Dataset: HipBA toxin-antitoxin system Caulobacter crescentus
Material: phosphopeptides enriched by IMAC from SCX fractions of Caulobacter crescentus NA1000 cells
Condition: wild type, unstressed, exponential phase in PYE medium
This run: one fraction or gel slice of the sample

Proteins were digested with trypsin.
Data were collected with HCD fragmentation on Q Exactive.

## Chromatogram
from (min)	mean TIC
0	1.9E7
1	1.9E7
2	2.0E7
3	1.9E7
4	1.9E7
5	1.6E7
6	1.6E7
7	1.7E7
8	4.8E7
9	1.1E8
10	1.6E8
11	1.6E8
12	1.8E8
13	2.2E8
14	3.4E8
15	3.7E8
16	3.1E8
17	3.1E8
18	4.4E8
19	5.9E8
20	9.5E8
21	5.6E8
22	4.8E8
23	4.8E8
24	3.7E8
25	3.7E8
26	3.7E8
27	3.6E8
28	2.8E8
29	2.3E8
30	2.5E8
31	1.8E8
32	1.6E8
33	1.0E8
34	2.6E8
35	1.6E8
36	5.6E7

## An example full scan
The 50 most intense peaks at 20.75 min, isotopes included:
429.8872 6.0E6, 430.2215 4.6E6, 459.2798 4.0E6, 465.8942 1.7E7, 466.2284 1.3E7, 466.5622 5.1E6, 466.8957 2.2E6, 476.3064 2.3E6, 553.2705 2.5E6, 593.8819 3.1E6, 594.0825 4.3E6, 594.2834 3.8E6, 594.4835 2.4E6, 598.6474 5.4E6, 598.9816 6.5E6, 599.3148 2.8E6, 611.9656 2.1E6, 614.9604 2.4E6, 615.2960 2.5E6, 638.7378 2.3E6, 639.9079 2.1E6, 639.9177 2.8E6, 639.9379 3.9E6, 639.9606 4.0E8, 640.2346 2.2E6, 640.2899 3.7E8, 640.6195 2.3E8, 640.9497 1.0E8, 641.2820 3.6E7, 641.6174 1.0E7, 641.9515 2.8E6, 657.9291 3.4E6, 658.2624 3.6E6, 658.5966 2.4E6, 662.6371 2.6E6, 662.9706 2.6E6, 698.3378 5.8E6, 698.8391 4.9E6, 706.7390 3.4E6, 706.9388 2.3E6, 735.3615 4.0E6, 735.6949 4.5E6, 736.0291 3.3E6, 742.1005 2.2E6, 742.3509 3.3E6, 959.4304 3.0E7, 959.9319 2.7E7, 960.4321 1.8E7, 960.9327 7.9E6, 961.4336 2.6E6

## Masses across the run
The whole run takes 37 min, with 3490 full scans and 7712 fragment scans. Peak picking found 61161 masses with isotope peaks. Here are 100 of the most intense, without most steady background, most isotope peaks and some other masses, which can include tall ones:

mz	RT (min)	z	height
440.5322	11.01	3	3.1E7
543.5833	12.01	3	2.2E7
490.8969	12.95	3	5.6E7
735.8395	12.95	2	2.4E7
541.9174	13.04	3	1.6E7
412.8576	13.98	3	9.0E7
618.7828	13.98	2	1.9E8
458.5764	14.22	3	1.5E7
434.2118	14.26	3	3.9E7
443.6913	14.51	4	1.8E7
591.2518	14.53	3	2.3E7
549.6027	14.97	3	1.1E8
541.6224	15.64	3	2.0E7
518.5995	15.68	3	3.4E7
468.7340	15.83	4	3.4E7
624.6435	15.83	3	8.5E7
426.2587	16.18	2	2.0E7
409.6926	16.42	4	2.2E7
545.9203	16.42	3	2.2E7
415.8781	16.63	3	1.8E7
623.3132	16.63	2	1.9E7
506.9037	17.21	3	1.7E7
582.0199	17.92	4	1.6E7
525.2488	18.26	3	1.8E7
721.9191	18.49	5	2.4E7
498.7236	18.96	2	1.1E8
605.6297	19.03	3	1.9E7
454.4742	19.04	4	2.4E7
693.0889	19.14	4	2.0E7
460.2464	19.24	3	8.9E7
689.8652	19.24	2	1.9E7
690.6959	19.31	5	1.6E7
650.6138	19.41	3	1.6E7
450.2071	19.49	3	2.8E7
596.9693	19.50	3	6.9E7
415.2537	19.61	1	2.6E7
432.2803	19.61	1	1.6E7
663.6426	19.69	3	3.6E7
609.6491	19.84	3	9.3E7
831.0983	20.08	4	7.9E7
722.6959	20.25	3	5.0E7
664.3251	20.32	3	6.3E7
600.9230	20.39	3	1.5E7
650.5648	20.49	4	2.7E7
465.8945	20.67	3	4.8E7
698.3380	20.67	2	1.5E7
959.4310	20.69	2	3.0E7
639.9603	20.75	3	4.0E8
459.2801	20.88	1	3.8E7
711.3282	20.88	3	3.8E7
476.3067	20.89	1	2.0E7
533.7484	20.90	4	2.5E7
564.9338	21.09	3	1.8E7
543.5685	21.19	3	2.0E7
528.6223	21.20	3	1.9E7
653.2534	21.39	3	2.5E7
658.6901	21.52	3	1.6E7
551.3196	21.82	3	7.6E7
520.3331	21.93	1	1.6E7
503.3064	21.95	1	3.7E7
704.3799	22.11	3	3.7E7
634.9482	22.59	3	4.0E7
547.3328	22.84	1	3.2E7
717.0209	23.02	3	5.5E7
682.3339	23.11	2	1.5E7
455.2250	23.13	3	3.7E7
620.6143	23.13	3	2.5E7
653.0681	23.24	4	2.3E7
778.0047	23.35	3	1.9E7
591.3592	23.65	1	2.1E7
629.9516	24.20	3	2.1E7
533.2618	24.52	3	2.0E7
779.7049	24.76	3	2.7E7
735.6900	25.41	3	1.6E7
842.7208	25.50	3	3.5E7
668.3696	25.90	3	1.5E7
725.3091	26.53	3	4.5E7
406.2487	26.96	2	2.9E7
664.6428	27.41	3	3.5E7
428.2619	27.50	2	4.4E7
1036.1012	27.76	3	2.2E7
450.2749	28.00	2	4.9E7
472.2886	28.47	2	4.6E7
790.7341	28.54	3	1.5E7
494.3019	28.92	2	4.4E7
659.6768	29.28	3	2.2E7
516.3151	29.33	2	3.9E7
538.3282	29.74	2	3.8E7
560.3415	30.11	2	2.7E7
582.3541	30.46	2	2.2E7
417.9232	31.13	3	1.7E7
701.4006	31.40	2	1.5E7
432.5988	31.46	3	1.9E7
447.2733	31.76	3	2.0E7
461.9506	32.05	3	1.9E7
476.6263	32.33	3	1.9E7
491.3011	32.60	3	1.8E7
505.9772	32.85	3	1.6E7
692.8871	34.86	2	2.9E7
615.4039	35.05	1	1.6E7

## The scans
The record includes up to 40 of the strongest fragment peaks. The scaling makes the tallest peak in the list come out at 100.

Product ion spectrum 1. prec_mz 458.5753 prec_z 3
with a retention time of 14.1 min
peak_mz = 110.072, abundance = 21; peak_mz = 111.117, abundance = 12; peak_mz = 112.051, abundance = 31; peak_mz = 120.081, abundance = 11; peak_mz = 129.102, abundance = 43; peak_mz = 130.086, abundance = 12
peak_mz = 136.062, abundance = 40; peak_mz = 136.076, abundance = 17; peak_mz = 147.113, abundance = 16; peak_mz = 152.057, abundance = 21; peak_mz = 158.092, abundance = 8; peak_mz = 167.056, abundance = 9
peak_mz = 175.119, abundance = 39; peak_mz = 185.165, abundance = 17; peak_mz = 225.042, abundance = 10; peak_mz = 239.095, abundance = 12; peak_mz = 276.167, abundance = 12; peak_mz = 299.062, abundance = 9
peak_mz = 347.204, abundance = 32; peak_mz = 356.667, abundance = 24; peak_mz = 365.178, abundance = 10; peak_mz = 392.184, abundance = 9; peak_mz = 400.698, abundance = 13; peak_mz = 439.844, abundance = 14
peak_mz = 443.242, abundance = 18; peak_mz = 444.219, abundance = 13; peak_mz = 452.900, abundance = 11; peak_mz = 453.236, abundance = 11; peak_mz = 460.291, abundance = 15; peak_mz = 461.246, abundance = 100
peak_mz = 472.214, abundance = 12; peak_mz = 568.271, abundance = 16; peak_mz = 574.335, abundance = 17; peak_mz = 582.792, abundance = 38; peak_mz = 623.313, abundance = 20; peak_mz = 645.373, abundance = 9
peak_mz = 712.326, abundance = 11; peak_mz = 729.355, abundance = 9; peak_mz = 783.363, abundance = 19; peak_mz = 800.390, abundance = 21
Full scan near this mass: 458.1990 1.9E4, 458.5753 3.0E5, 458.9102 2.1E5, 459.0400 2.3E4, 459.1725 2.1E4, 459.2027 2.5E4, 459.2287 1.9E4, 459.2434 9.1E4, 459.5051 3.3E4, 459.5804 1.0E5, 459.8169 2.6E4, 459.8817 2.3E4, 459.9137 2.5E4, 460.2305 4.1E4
Rank 1: KDRVDDALNATR
Probability correct: 0.99
Marked peaks: 461.246 = y4+, 175.119 = y1+, 347.204 = y3+, 356.667 = b6-NH3++, 800.390 = b7+, 623.313 = y11++, 783.363 = b7-NH3+, 574.335 = y5+, 400.698 = b7++, 444.219 = y4-NH3+, 276.167 = y2+, 712.326 = b6-NH3+, 453.236 = precursor-NH3+++ M+1, 452.900 = precursor-NH3+++, 365.178 = b6++, 729.355 = b6+, 392.184 = b7-NH3++, 645.373 = y6+, 158.092 = y1-NH3+

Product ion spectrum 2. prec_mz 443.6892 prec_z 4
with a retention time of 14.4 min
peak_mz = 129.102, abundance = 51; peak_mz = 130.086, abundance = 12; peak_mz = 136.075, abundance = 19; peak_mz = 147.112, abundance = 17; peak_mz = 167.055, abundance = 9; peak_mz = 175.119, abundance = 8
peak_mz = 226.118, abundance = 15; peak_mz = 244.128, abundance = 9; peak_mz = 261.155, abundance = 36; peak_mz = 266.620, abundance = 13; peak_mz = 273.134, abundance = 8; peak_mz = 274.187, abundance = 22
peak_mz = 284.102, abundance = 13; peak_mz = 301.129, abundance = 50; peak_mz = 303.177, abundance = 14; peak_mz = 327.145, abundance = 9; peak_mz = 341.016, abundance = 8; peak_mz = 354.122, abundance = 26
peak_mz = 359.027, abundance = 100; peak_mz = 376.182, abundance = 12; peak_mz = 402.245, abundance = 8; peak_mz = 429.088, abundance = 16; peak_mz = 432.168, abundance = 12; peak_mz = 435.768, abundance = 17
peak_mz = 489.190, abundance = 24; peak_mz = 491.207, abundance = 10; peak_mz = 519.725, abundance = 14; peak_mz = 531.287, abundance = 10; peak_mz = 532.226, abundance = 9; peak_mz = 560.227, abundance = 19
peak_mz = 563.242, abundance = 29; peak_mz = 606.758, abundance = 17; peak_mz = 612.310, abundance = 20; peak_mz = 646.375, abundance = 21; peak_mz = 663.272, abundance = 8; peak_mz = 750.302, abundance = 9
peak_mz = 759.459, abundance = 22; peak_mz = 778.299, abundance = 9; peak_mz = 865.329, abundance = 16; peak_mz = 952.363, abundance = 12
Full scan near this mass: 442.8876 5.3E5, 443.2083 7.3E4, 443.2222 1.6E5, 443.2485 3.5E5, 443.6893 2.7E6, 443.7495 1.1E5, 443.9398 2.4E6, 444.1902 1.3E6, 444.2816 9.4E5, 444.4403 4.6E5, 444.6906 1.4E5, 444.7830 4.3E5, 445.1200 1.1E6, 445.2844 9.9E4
Rank 1: YHMGASSDREFDDNK
Probability correct: 0.99
Marked peaks: 129.102 = y1-H2O+, 301.129 = b2+, 261.155 = y2+, 563.242 = y9++, 489.190 = b4+, 560.227 = b5+, 136.075 = imm Y, 606.758 = y10++, 147.112 = y1+, 519.725 = y8++, 432.168 = b3+, 376.182 = y3+, 130.086 = y1-NH3+, 491.207 = y4+, 244.128 = y2-NH3+, 273.134 = a2+

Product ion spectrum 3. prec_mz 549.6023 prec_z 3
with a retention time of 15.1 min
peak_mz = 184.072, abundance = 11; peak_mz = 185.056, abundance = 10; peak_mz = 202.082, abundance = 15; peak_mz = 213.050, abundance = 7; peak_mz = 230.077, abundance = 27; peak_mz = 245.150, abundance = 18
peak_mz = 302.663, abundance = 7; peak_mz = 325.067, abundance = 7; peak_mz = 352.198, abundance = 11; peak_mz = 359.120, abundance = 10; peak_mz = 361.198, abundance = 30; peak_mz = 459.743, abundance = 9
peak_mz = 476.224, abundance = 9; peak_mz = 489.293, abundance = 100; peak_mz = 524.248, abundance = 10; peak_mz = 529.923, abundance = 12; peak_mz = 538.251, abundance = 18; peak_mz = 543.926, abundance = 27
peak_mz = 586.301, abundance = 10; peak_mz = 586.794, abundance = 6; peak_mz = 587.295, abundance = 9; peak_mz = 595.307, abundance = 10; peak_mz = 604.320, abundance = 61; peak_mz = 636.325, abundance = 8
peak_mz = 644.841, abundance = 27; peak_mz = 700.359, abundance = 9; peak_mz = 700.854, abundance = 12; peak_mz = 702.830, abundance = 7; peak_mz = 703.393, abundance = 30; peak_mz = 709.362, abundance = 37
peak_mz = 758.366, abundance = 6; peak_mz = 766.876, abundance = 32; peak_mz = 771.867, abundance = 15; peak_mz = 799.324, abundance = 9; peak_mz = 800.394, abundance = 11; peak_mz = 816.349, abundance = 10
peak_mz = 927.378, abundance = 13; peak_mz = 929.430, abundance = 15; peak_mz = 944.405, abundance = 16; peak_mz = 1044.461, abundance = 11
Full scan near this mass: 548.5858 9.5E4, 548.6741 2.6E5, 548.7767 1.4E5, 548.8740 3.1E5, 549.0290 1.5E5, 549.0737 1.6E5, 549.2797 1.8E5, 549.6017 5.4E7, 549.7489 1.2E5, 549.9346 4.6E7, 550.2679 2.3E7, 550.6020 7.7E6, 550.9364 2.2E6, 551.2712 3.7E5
Rank 1: NDEVRDSQVDWRK
Probability correct: 0.99
Marked peaks: 489.293 = y3+, 604.320 = y4+, 709.362 = y11++, 766.876 = y12++, 703.393 = y5+, 230.077 = b2+, 644.841 = y10++, 543.926 = precursor-NH3+++, 245.150 = y3++, 944.405 = b8+, 202.082 = a2+, 927.378 = b8-NH3+, 700.854 = y11-NH3++, 352.198 = y5++, 359.120 = b3+, 595.307 = y9++, 816.349 = b7+, 459.743 = y7++, 700.359 = y11-H2O++, 799.324 = b7-NH3+, 587.295 = y4-NH3+, 636.325 = y10-NH3++, 302.663 = y4++, 213.050 = b2-NH3+, 586.794 = y9-NH3++, 758.366 = y12-NH3++

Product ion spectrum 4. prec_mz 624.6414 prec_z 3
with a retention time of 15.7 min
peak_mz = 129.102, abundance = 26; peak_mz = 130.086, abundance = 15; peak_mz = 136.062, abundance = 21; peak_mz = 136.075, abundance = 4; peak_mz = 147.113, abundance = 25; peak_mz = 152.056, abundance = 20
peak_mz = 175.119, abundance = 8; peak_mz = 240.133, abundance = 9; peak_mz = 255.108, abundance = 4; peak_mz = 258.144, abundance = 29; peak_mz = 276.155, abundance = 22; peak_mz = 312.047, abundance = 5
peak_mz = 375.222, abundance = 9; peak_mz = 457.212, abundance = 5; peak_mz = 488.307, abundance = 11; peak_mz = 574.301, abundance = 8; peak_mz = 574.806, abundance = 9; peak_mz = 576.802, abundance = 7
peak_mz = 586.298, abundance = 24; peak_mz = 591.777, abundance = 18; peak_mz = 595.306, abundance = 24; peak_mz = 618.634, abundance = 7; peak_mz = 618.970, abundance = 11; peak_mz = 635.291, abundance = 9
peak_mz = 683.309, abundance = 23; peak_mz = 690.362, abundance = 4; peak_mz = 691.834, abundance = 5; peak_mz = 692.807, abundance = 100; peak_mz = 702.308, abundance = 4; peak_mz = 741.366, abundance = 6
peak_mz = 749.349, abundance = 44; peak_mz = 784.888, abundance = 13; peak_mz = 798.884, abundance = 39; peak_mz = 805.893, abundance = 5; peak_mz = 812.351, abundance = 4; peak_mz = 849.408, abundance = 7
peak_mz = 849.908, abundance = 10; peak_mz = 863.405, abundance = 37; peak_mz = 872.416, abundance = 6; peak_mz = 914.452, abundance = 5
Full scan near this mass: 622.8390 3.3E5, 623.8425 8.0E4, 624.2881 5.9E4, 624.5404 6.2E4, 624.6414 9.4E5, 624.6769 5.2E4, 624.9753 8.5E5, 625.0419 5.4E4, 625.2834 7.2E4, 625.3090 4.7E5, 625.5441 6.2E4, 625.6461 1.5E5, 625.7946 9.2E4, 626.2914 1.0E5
Rank 1: DRNAPEERVDSDIVEK
Probability correct: 0.99
Marked peaks: 692.807 = b12++, 749.349 = b13++, 798.884 = b14++, 863.405 = b15++, 258.144 = y2-H2O+, 129.102 = y1-H2O+, 147.113 = y1+, 595.306 = y10++, 586.298 = y15+++, 683.309 = b6+, 276.155 = y2+, 591.777 = b10++, 130.086 = y1-NH3+, 488.307 = y4+, 618.970 = precursor-NH3+++, 635.291 = b11++, 375.222 = y3+, 618.634 = precursor-H2O+++, 457.212 = b4+, 255.108 = b2-NH3+, 690.362 = y6+, 812.351 = b7+

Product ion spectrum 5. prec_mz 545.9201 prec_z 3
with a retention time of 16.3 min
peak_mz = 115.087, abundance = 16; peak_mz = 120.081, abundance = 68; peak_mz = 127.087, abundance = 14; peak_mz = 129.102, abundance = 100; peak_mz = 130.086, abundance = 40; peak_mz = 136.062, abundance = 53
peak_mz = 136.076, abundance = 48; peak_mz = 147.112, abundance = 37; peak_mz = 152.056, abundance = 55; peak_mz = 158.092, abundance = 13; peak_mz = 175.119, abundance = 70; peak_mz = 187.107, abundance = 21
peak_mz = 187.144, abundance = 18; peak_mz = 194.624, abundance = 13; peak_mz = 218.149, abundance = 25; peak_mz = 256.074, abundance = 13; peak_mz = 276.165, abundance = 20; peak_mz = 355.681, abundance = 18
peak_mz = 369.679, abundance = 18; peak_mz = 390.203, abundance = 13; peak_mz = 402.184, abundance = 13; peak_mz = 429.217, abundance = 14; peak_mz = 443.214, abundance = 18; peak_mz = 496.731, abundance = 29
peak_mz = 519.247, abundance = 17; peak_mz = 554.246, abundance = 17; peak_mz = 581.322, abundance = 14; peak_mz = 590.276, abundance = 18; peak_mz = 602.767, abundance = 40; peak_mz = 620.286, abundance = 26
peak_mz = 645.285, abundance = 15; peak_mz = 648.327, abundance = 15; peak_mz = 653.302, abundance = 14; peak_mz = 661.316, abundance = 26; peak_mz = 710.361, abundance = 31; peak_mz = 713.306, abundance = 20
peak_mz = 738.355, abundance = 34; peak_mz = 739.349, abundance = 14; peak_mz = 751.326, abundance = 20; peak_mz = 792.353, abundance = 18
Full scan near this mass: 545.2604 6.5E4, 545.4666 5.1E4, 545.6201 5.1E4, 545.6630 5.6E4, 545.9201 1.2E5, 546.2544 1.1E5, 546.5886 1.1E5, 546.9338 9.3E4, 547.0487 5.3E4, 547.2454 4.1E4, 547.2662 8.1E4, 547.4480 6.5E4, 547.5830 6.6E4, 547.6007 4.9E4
Rank 1: TLDRDHFMSADEAK
Probability correct: 0.90
Marked peaks: 129.102 = y1-H2O+, 120.081 = imm F, 130.086 = y1-NH3+, 147.112 = y1+, 738.355 = b6+, 620.286 = y6+, 218.149 = y2+, 751.326 = y7+, 187.144 = a2+, 443.214 = b7++, 369.679 = b6++, 645.285 = b11++

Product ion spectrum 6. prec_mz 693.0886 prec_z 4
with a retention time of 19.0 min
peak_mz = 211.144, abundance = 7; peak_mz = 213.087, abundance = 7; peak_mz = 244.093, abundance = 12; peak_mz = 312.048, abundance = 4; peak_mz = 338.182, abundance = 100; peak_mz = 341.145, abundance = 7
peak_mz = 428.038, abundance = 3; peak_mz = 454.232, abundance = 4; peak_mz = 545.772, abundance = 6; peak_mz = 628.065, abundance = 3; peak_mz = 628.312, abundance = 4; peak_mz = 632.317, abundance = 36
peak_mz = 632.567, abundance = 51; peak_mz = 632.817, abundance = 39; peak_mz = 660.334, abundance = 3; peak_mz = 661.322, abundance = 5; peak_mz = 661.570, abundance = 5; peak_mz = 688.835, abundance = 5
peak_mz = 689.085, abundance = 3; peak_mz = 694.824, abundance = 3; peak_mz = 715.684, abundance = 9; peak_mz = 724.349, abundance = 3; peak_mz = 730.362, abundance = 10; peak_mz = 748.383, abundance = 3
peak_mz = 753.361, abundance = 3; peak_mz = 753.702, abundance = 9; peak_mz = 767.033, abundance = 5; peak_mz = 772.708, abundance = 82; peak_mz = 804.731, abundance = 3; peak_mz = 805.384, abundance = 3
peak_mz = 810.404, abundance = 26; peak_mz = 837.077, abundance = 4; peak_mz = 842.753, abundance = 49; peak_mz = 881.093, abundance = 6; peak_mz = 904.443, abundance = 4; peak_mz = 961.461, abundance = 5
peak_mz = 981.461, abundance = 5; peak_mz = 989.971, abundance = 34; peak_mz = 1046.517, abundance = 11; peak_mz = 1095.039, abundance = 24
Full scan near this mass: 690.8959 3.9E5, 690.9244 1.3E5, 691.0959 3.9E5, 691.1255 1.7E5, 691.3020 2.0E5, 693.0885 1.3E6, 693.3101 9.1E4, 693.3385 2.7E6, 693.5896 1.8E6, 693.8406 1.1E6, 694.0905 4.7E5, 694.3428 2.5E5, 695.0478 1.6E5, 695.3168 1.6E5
Rank 1: GADPIGNGQLNREELDRAQANPDYR
Probability correct: 0.90
Marked peaks: 338.182 = y2+, 772.708 = y20+++, 632.567 = y22++++ M+1, 842.753 = y22+++, 632.817 = y22++++ M+2, 632.317 = y22++++, 810.404 = y21+++, 244.093 = b3+, 715.684 = y18+++, 753.702 = y19+++, 341.145 = b4+, 211.144 = int PI, 213.087 = int DP, 545.772 = y9++, 881.093 = y23+++, 688.835 = precursor-NH3++++, 454.232 = b5+, 689.085 = precursor-NH3++++ M+1, 724.349 = y12++

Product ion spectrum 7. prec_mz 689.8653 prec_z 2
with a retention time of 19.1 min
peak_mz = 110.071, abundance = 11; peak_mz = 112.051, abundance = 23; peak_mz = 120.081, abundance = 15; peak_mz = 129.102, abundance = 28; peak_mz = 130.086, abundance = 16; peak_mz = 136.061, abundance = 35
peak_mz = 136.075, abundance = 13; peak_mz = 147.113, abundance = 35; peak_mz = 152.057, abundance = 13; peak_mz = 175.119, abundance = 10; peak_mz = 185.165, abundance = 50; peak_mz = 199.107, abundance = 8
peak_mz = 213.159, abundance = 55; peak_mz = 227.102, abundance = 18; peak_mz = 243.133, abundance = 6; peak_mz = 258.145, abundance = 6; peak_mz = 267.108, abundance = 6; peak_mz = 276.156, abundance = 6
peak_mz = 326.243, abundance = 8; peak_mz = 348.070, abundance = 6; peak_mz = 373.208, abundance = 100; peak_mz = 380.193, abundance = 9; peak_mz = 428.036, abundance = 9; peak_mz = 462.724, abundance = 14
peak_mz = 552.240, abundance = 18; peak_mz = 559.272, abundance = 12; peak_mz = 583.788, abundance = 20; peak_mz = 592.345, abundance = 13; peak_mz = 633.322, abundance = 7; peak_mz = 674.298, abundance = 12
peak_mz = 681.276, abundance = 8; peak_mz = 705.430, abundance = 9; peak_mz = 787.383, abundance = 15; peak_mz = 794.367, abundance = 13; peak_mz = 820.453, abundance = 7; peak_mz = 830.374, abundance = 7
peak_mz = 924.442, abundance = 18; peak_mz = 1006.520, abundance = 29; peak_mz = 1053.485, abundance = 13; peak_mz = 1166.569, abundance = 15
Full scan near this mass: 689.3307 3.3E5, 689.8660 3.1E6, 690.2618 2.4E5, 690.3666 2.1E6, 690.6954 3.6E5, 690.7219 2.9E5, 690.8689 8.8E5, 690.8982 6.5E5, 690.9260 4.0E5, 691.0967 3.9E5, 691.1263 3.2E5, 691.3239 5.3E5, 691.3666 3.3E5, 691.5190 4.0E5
Rank 1: IVIEHLDADPEK
Probability correct: 0.99
Marked peaks: 373.208 = y3+, 213.159 = b2+, 185.165 = a2+, 147.113 = y1+, 1006.520 = b9+, 129.102 = y1-H2O+, 583.788 = y10++, 924.442 = y8+, 227.102 = int PE, 130.086 = y1-NH3+, 1166.569 = y10+, 787.383 = y7+, 462.724 = y8++, 592.345 = b5+, 1053.485 = y9+, 559.272 = y5+, 674.298 = y6+, 110.071 = imm H, 380.193 = int IEH, 705.430 = b6+, 199.107 = int PE-CO, 326.243 = b3+, 633.322 = y11++, 820.453 = b7+, 258.145 = y2-H2O+, 267.108 = int EH, 276.156 = y2+, 243.133 = int IE

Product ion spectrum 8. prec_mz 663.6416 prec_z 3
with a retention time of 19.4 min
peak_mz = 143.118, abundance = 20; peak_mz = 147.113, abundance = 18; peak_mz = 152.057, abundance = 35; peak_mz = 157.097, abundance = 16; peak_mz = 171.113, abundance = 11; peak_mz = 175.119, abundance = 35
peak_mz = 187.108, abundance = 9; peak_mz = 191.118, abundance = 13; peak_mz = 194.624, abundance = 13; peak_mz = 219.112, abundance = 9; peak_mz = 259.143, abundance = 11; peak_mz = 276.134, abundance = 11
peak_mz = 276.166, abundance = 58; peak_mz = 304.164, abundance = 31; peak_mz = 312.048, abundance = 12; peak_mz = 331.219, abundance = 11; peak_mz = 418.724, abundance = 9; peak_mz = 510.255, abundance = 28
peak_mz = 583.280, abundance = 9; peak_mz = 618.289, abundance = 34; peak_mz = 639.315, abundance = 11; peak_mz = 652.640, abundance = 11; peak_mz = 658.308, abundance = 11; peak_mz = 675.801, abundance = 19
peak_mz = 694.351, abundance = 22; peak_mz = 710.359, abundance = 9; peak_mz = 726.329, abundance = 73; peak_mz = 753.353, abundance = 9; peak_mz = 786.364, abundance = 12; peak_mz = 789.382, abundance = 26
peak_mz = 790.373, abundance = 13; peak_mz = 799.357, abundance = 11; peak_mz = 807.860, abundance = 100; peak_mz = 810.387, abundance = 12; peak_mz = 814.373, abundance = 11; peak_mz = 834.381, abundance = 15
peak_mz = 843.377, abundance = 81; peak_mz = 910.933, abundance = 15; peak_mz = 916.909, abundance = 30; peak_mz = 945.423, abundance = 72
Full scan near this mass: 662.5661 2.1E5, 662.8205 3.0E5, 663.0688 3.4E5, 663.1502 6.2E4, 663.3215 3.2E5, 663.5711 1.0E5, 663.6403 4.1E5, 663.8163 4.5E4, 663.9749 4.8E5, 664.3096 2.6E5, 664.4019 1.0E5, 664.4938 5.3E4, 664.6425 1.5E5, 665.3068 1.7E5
Rank 1: VGFAYTDTDRENYNPAR
Probability correct: 0.99
Marked peaks: 807.860 = y13++, 843.377 = y14++, 726.329 = y12++, 945.423 = y16++, 276.166 = a3+, 175.119 = y1+, 618.289 = y10++, 304.164 = b3+, 916.909 = y15++, 510.255 = y8++, 675.801 = y11++, 157.097 = b2+, 834.381 = y14-H2O++, 191.118 = int FA-CO, 276.134 = int GFA, 639.315 = b6+, 799.357 = y13-NH3++, 219.112 = int FA

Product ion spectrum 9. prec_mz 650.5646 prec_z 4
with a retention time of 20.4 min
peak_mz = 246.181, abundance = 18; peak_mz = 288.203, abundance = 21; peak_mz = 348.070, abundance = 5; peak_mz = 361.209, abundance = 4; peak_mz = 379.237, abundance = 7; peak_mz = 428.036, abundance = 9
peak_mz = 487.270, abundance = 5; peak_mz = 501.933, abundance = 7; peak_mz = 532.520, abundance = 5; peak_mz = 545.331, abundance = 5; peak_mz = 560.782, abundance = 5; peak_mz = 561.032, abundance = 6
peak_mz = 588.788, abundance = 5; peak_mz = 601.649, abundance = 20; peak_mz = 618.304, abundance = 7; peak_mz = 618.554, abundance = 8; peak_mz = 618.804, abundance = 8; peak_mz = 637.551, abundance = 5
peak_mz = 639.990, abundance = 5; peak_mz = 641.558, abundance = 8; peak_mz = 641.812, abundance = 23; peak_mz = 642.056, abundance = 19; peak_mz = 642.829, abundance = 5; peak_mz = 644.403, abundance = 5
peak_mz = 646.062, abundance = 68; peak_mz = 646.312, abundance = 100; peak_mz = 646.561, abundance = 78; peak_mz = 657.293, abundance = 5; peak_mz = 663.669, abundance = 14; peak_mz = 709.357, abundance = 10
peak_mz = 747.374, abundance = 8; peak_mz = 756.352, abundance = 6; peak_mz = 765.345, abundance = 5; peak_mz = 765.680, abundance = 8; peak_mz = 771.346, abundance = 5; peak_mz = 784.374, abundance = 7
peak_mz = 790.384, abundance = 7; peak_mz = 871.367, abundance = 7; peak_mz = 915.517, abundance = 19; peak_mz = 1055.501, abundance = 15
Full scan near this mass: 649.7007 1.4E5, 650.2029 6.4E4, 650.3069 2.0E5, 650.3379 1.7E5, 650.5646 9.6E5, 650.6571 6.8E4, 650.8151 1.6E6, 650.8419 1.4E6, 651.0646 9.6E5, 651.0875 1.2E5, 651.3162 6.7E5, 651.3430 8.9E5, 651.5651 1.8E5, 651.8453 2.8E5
Rank 1: ETENHADLADRASSETDRALELR
Probability correct: 0.90
Marked peaks: 646.312 = precursor-NH3++++, 646.561 = precursor-NH3++++ M+1, 646.062 = precursor-H2O++++, 288.203 = y2+, 601.649 = y16+++, 663.669 = y18+++, 709.357 = y19+++, 618.554 = y22++++ M+1, 618.804 = y22++++ M+2, 747.374 = y20+++, 790.384 = y21+++, 379.237 = y6++, 618.304 = y22++++, 501.933 = y13+++, 561.032 = y20++++ M+1, 560.782 = y20++++, 639.990 = y17+++, 487.270 = y8++, 771.346 = b21+++

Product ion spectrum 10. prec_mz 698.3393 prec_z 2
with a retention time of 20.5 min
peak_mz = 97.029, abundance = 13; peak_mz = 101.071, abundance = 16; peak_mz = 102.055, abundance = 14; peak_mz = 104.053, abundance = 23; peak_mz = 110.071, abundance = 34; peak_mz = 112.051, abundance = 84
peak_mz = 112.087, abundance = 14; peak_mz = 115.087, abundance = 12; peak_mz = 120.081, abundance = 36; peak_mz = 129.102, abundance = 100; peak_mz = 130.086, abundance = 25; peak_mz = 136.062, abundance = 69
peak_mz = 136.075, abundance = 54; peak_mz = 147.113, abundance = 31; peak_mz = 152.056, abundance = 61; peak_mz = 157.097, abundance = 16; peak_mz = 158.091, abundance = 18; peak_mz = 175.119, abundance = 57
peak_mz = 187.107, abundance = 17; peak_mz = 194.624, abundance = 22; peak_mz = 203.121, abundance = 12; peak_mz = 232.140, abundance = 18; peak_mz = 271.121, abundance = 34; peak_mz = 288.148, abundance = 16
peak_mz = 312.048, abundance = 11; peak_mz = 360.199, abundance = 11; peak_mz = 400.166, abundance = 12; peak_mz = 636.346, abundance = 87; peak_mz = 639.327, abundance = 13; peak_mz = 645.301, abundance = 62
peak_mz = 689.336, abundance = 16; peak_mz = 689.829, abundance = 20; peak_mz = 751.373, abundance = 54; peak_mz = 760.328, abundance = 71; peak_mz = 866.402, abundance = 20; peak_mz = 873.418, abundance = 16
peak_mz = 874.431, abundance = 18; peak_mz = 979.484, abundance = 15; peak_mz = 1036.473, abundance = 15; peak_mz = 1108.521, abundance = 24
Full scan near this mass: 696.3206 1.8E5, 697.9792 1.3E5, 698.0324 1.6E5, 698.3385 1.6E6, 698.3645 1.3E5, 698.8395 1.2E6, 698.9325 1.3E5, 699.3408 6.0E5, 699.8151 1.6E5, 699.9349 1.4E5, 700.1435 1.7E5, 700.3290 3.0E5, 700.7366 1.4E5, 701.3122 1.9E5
Rank 1: MRELDDLYQGR
Probability correct: 0.99
Marked peaks: 636.346 = y5+, 760.328 = b6+, 645.301 = b5+, 175.119 = y1+, 136.075 = imm Y, 751.373 = y6+, 271.121 = b2-NH3+, 1108.521 = y9+, 104.053 = imm M, 689.829 = precursor-NH3++, 866.402 = y7+, 232.140 = y2+, 158.091 = y1-NH3+, 101.071 = imm Q, 689.336 = precursor-H2O++, 873.418 = b7+, 288.148 = b2+, 1036.473 = b8+, 979.484 = y8+, 102.055 = imm E, 112.087 = imm R-NH3, 400.166 = b3-NH3+, 360.199 = y3+

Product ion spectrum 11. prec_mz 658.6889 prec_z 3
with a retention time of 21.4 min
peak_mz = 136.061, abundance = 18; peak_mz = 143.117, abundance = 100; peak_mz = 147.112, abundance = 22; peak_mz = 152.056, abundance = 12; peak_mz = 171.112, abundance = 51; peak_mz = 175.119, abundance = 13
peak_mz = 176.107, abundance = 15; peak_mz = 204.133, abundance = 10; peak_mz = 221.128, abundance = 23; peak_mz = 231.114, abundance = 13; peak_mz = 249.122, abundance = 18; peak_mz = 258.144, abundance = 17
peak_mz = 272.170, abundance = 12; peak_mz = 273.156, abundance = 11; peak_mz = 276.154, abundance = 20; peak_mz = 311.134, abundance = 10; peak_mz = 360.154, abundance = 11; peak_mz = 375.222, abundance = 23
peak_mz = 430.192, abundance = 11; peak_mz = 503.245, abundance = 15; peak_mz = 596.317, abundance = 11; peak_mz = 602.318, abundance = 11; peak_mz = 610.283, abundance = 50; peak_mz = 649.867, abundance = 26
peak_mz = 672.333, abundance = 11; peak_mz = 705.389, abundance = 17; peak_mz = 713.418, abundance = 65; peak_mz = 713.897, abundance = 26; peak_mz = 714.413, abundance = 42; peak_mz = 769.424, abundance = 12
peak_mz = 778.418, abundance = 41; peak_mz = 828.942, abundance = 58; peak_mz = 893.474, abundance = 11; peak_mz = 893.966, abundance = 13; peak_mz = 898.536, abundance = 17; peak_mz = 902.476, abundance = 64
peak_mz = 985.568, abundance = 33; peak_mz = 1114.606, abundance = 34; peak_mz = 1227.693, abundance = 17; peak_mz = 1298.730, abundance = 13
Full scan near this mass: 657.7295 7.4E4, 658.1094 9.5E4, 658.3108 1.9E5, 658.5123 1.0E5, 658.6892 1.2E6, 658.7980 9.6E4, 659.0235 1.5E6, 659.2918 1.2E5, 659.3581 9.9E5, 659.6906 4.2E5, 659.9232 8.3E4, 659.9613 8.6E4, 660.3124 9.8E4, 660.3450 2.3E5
Rank 1: AVFTEQALESGKPAAVVEK
Probability correct: 0.99
Marked peaks: 143.117 = a2+, 713.418 = y7+, 902.476 = y17++, 828.942 = y16++, 171.112 = b2+, 778.418 = y15++, 1114.606 = y11+, 985.568 = y10+, 649.867 = y13++, 713.897 = y14++, 375.222 = y3+, 221.128 = int FT-CO, 147.112 = y1+, 276.154 = y2+, 249.122 = int FT, 1227.693 = y12+, 258.144 = y2-H2O+, 898.536 = y9+, 705.389 = y14-NH3++, 1298.730 = y13+, 893.966 = y17-NH3++, 231.114 = int FT-H2O, 273.156 = int SGK, 430.192 = int TEQA, 893.474 = y17-H2O++

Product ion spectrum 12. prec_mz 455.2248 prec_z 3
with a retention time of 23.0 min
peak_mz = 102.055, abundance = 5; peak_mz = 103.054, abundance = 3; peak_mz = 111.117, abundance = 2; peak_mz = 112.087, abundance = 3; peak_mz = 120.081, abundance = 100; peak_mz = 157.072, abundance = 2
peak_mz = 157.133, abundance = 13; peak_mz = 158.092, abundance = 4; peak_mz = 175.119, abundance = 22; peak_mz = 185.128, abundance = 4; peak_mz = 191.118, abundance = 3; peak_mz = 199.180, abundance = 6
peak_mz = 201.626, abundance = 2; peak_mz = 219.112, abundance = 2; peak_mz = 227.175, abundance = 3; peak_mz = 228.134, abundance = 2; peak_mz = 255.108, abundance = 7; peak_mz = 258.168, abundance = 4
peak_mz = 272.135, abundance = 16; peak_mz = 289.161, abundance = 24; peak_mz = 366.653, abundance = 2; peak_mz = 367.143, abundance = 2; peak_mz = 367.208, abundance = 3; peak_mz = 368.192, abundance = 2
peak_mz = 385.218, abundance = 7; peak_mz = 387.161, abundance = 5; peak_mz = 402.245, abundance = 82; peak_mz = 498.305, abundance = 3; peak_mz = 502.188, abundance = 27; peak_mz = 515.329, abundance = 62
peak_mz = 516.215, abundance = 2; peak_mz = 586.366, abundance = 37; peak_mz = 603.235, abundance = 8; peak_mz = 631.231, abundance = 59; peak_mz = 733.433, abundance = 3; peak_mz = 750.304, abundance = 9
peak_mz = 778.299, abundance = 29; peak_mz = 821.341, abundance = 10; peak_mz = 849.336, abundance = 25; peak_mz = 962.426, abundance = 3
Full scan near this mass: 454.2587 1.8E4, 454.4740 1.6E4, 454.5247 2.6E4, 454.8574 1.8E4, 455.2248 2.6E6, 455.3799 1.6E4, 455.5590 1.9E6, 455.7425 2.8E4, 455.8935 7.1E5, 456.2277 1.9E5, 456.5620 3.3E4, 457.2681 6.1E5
Rank 1: DRDDEFAILNR
Probability correct: 0.99
Marked peaks: 120.081 = imm F, 402.245 = y3+, 515.329 = y4+, 631.231 = b5+, 586.366 = y5+, 778.299 = b6+, 502.188 = b4+, 849.336 = b7+, 289.161 = y2+, 175.119 = y1+, 272.135 = b2+, 157.133 = int AI-CO, 821.341 = a7+, 750.304 = a6+, 603.235 = a5+, 385.218 = y3-NH3+, 255.108 = b2-NH3+, 199.180 = int IL-CO, 387.161 = b3+, 102.055 = imm E, 185.128 = int AI, 258.168 = y4++, 158.092 = y1-NH3+, 733.433 = y6+, 191.118 = int FA-CO, 227.175 = int IL, 498.305 = y4-NH3+, 112.087 = imm R-NH3, 962.426 = b8+, 219.112 = int FA, 228.134 = int LN, 201.626 = y3++

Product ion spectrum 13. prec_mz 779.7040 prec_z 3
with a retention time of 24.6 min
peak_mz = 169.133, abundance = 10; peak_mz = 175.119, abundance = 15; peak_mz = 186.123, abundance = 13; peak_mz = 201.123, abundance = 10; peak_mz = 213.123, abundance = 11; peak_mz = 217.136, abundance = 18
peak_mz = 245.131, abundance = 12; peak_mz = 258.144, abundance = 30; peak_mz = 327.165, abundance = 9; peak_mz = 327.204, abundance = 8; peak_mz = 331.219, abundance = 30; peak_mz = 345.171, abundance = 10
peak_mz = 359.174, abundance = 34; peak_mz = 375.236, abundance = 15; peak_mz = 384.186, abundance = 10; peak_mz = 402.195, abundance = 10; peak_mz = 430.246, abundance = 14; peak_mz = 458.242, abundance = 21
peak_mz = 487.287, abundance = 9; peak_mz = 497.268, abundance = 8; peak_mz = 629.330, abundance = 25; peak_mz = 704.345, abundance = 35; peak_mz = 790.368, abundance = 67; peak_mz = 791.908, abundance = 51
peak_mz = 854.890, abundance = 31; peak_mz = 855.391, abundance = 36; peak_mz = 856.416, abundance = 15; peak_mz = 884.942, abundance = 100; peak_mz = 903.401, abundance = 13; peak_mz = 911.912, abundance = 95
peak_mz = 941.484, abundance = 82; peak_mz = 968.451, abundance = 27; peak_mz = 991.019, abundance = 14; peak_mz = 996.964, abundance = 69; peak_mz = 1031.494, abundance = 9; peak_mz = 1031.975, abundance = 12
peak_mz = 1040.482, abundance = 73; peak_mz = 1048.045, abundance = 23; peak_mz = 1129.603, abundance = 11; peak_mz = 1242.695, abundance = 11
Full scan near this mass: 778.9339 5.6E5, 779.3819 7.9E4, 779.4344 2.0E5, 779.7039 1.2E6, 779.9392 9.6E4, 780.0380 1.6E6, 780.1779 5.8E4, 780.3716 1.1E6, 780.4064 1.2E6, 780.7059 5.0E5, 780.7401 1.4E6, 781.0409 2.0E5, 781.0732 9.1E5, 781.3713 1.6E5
Rank 1: SGLSGLNEGDQVAYELEEDRR
Probability correct: 0.90
Marked peaks: 911.912 = y15++, 1040.482 = y18++, 996.964 = y17++, 790.368 = y13++, 855.391 = y14++ M+1, 854.890 = y14++, 331.219 = y2+, 258.144 = b3+, 968.451 = y16++, 629.330 = b7+, 175.119 = y1+, 903.401 = y15-NH3++, 1031.975 = y18-NH3++, 384.186 = b5-H2O+, 201.123 = int LS, 402.195 = b5+, 327.165 = b4-H2O+, 497.268 = b6-H2O+

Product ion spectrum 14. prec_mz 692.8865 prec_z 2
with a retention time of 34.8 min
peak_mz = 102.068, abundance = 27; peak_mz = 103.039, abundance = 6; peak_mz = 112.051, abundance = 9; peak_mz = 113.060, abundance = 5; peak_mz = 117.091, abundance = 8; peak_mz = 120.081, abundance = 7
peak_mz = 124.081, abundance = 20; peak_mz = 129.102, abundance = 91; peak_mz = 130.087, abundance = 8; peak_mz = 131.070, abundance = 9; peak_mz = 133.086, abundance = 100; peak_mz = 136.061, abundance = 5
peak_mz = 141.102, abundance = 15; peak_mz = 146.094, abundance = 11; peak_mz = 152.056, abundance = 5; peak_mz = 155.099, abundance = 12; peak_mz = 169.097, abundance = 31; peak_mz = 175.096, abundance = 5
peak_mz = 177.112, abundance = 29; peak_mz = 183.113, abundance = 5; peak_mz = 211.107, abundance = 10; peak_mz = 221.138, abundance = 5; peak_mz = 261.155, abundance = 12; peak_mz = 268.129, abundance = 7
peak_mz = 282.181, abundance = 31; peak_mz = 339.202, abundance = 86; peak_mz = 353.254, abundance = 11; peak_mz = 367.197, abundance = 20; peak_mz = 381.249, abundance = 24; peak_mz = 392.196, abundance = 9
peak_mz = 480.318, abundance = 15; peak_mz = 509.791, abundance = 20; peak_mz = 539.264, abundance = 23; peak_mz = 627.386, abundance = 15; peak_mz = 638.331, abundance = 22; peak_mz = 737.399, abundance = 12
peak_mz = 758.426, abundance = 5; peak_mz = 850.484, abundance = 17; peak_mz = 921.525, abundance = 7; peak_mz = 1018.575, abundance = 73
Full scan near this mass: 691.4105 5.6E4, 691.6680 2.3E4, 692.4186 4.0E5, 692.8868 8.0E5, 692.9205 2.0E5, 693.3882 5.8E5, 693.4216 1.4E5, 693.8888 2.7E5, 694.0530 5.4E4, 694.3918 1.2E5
Rank 1: [Gln->pyro-Glu]-QVGVPALVVFMNK
Probability correct: 0.99
Marked peaks: 129.102 = y1-H2O+, 339.202 = a4+, 1018.575 = y9+, 282.181 = int PAL, 381.249 = int VPAL, 539.264 = y4+, 638.331 = y5+, 509.791 = y9++, 367.197 = b4+, 850.484 = y7+, 627.386 = int PALVVF, 480.318 = int PALVV, 737.399 = y6+, 261.155 = y2+, 211.107 = b2+, 392.196 = y3+, 130.087 = y1-NH3+, 268.129 = b3+, 921.525 = y8+, 120.081 = imm F, 183.113 = a2+

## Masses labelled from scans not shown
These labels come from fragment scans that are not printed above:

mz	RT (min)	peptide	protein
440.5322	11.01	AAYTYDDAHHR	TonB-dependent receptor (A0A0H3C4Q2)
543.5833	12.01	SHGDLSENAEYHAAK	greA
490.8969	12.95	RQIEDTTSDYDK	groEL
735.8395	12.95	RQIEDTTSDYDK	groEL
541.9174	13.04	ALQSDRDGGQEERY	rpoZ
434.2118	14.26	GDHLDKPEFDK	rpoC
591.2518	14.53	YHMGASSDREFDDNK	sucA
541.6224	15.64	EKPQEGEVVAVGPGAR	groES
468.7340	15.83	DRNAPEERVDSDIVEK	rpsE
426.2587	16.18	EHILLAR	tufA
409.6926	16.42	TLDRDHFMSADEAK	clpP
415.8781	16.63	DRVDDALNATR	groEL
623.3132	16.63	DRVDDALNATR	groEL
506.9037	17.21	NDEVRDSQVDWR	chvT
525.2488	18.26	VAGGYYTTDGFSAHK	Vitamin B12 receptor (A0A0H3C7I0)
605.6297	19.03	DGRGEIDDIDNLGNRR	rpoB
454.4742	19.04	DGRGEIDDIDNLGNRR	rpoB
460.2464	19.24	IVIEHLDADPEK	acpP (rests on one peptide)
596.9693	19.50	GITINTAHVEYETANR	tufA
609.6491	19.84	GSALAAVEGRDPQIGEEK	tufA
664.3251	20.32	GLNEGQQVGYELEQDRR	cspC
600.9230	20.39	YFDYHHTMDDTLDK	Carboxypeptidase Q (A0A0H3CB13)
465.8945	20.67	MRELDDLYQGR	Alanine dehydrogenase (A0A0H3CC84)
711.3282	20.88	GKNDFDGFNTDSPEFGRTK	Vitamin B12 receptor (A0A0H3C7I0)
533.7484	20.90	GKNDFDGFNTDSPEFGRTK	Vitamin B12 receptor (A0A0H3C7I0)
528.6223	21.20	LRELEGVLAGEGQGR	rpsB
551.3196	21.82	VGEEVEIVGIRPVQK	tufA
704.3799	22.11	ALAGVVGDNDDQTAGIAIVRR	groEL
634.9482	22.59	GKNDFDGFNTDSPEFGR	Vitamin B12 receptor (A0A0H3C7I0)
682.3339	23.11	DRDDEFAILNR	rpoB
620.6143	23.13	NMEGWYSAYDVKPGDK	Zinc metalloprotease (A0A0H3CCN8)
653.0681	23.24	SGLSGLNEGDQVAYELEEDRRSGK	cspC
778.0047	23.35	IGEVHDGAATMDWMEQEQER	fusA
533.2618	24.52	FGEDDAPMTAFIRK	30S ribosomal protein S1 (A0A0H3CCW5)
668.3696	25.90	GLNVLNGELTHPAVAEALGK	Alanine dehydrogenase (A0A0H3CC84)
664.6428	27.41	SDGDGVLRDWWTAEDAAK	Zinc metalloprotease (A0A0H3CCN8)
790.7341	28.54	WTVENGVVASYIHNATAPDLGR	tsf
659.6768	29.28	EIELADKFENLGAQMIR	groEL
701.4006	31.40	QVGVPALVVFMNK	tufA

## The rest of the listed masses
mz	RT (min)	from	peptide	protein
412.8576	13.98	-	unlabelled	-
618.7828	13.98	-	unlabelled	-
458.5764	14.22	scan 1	KDRVDDALNATR	groEL
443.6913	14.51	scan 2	YHMGASSDREFDDNK	sucA
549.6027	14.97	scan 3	NDEVRDSQVDWRK	chvT
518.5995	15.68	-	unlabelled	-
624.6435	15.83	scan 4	DRNAPEERVDSDIVEK	rpsE
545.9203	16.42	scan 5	TLDRDHFMSADEAK	clpP
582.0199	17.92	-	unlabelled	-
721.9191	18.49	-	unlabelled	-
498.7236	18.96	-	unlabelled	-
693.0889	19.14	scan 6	GADPIGNGQLNREELDRAQANPDYR	Conserved hypothetical cytosolic protein (A0A0H3CET9)
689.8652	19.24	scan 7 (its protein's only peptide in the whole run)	IVIEHLDADPEK	acpP (rests on one peptide)
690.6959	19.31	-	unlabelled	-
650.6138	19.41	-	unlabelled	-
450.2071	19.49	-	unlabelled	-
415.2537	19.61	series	likely an ethoxylated polymer, in a series with steps of C2H4O	-
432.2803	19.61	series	likely an ethoxylated polymer, in a series with steps of C2H4O	-
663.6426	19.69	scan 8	VGFAYTDTDRENYNPAR	Vitamin B12 receptor (A0A0H3C7I0)
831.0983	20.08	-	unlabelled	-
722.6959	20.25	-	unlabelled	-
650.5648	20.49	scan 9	ETENHADLADRASSETDRALELR	dksA
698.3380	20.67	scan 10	MRELDDLYQGR	Alanine dehydrogenase (A0A0H3CC84)
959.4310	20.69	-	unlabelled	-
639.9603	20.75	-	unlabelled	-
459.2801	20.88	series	likely an ethoxylated polymer, in a series with steps of C2H4O	-
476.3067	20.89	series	likely an ethoxylated polymer, in a series with steps of C2H4O	-
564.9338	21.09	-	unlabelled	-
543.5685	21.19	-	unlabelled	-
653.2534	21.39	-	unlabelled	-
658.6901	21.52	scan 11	AVFTEQALESGKPAAVVEK	tsf
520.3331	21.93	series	likely an ethoxylated polymer, in a series with steps of C2H4O	-
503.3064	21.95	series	likely an ethoxylated polymer, in a series with steps of C2H4O	-
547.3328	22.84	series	likely an ethoxylated polymer, in a series with steps of C2H4O	-
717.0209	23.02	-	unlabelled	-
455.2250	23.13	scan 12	DRDDEFAILNR	rpoB
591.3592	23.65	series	likely an ethoxylated polymer, in a series with steps of C2H4O	-
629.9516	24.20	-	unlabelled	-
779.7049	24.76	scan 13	SGLSGLNEGDQVAYELEEDRR	cspC
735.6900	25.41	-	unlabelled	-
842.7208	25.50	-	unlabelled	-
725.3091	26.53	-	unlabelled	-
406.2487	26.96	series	likely an ethoxylated polymer, in a series with steps of C2H4O	-
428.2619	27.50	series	likely an ethoxylated polymer, in a series with steps of C2H4O	-
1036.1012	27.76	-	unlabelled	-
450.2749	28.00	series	likely an ethoxylated polymer, in a series with steps of C2H4O	-
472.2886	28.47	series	likely an ethoxylated polymer, in a series with steps of C2H4O	-
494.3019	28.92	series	likely an ethoxylated polymer, in a series with steps of C2H4O	-
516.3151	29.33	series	likely an ethoxylated polymer, in a series with steps of C2H4O	-
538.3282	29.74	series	likely an ethoxylated polymer, in a series with steps of C2H4O	-
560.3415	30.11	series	likely an ethoxylated polymer, in a series with steps of C2H4O	-
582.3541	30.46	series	likely an ethoxylated polymer, in a series with steps of C2H4O	-
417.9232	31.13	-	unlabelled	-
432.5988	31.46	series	likely an ethoxylated polymer, in a series with steps of C2H4O	-
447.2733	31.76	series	likely an ethoxylated polymer, in a series with steps of C2H4O	-
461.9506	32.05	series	likely an ethoxylated polymer, in a series with steps of C2H4O	-
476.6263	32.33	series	likely an ethoxylated polymer, in a series with steps of C2H4O	-
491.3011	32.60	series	likely an ethoxylated polymer, in a series with steps of C2H4O	-
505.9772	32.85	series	likely an ethoxylated polymer, in a series with steps of C2H4O	-
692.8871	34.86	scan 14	[Gln->pyro-Glu]-QVGVPALVVFMNK	tufA
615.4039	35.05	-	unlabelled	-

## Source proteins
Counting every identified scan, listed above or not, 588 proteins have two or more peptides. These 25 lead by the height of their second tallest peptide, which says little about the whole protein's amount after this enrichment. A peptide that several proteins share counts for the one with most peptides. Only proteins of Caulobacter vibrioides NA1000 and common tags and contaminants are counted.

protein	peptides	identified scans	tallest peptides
Elongation factor Tu (tufA, Q99QM0)	12	37	1.2E8 9.3E7 7.6E7
Vitamin B12 receptor (CCNA_01826, A0A0H3C7I0)	15	32	4.0E7 3.8E7 3.6E7
Chaperonin GroEL (groEL, B8H163)	21	48	5.6E7 3.7E7 2.2E7
Cold shock protein (cspC, D9HP82)	7	15	6.3E7 2.7E7 2.3E7
Zinc metalloprotease (CCNA_03619, A0A0H3CCN8)	20	44	3.5E7 2.5E7 1.2E7
DNA-directed RNA polymerase subunit beta (rpoB, B8GZW7)	29	44	3.7E7 2.4E7 6.7E6
TonB-dependent outer membrane receptor ChvT (chvT, A0A0H3CCA6)	18	34	1.1E8 1.7E7 9.5E6
Alanine dehydrogenase (CCNA_03689, A0A0H3CC84)	9	17	4.8E7 1.5E7 5.5E6
Elongation factor Ts (tsf, B8GWS2)	8	15	1.6E7 1.5E7 8.6E6
Small ribosomal subunit protein uS2 (rpsB, B8GWS3)	8	15	1.9E7 1.4E7 5.3E6
Elongation factor G (fusA, B8H414)	23	37	1.9E7 1.2E7 1.1E7
M28-family zinc peptidase (CCNA_03205, A0A0H3CE84)	16	20	1.3E7 1.2E7 3.3E6
30S ribosomal protein S1 (CCNA_03702, A0A0H3CCW5)	21	42	2.0E7 9.7E6 8.9E6
ATP-dependent Clp protease proteolytic subunit (clpP, B8GX16)	9	15	2.2E7 9.5E6 9.1E6
Small ribosomal subunit protein uS5 (rpsE, B8H4F1)	6	13	8.5E7 9.3E6 6.6E6
Adenosylhomocysteinase (ahcY, Q9ABH0)	10	12	9.2E6 9.1E6 6.1E6
Small ribosomal subunit protein bS6 (rpsF, B8GVN6)	7	12	1.2E7 9.0E6 5.5E6
Co-chaperonin GroES (groES, B8H164)	3	8	2.0E7 8.9E6 1.4E6
Peptidyl-prolyl cis-trans isomerase (CCNA_01655, A0A0H3C7Y1)	5	9	9.5E6 8.3E6 4.5E6
Small ribosomal subunit protein uS19 (rpsS, B8H4D8)	4	5	1.2E7 8.1E6 3.6E6
ATP synthase subunit beta (atpD, Q9A2V9)	15	25	1.0E7 8.0E6 5.8E6
TonB-dependent receptor (CCNA_00210, A0A0H3C4Q2)	11	15	3.1E7 7.6E6 5.2E6
Trigger factor (tig, B8GX17)	19	34	1.1E7 7.5E6 7.3E6
Small ribosomal subunit protein uS7 (rpsG, B8H415)	6	12	7.6E6 7.5E6 4.6E6
Methyltransferase (CCNA_02340, A0A0H3CA74)	10	18	8.6E6 7.3E6 3.9E6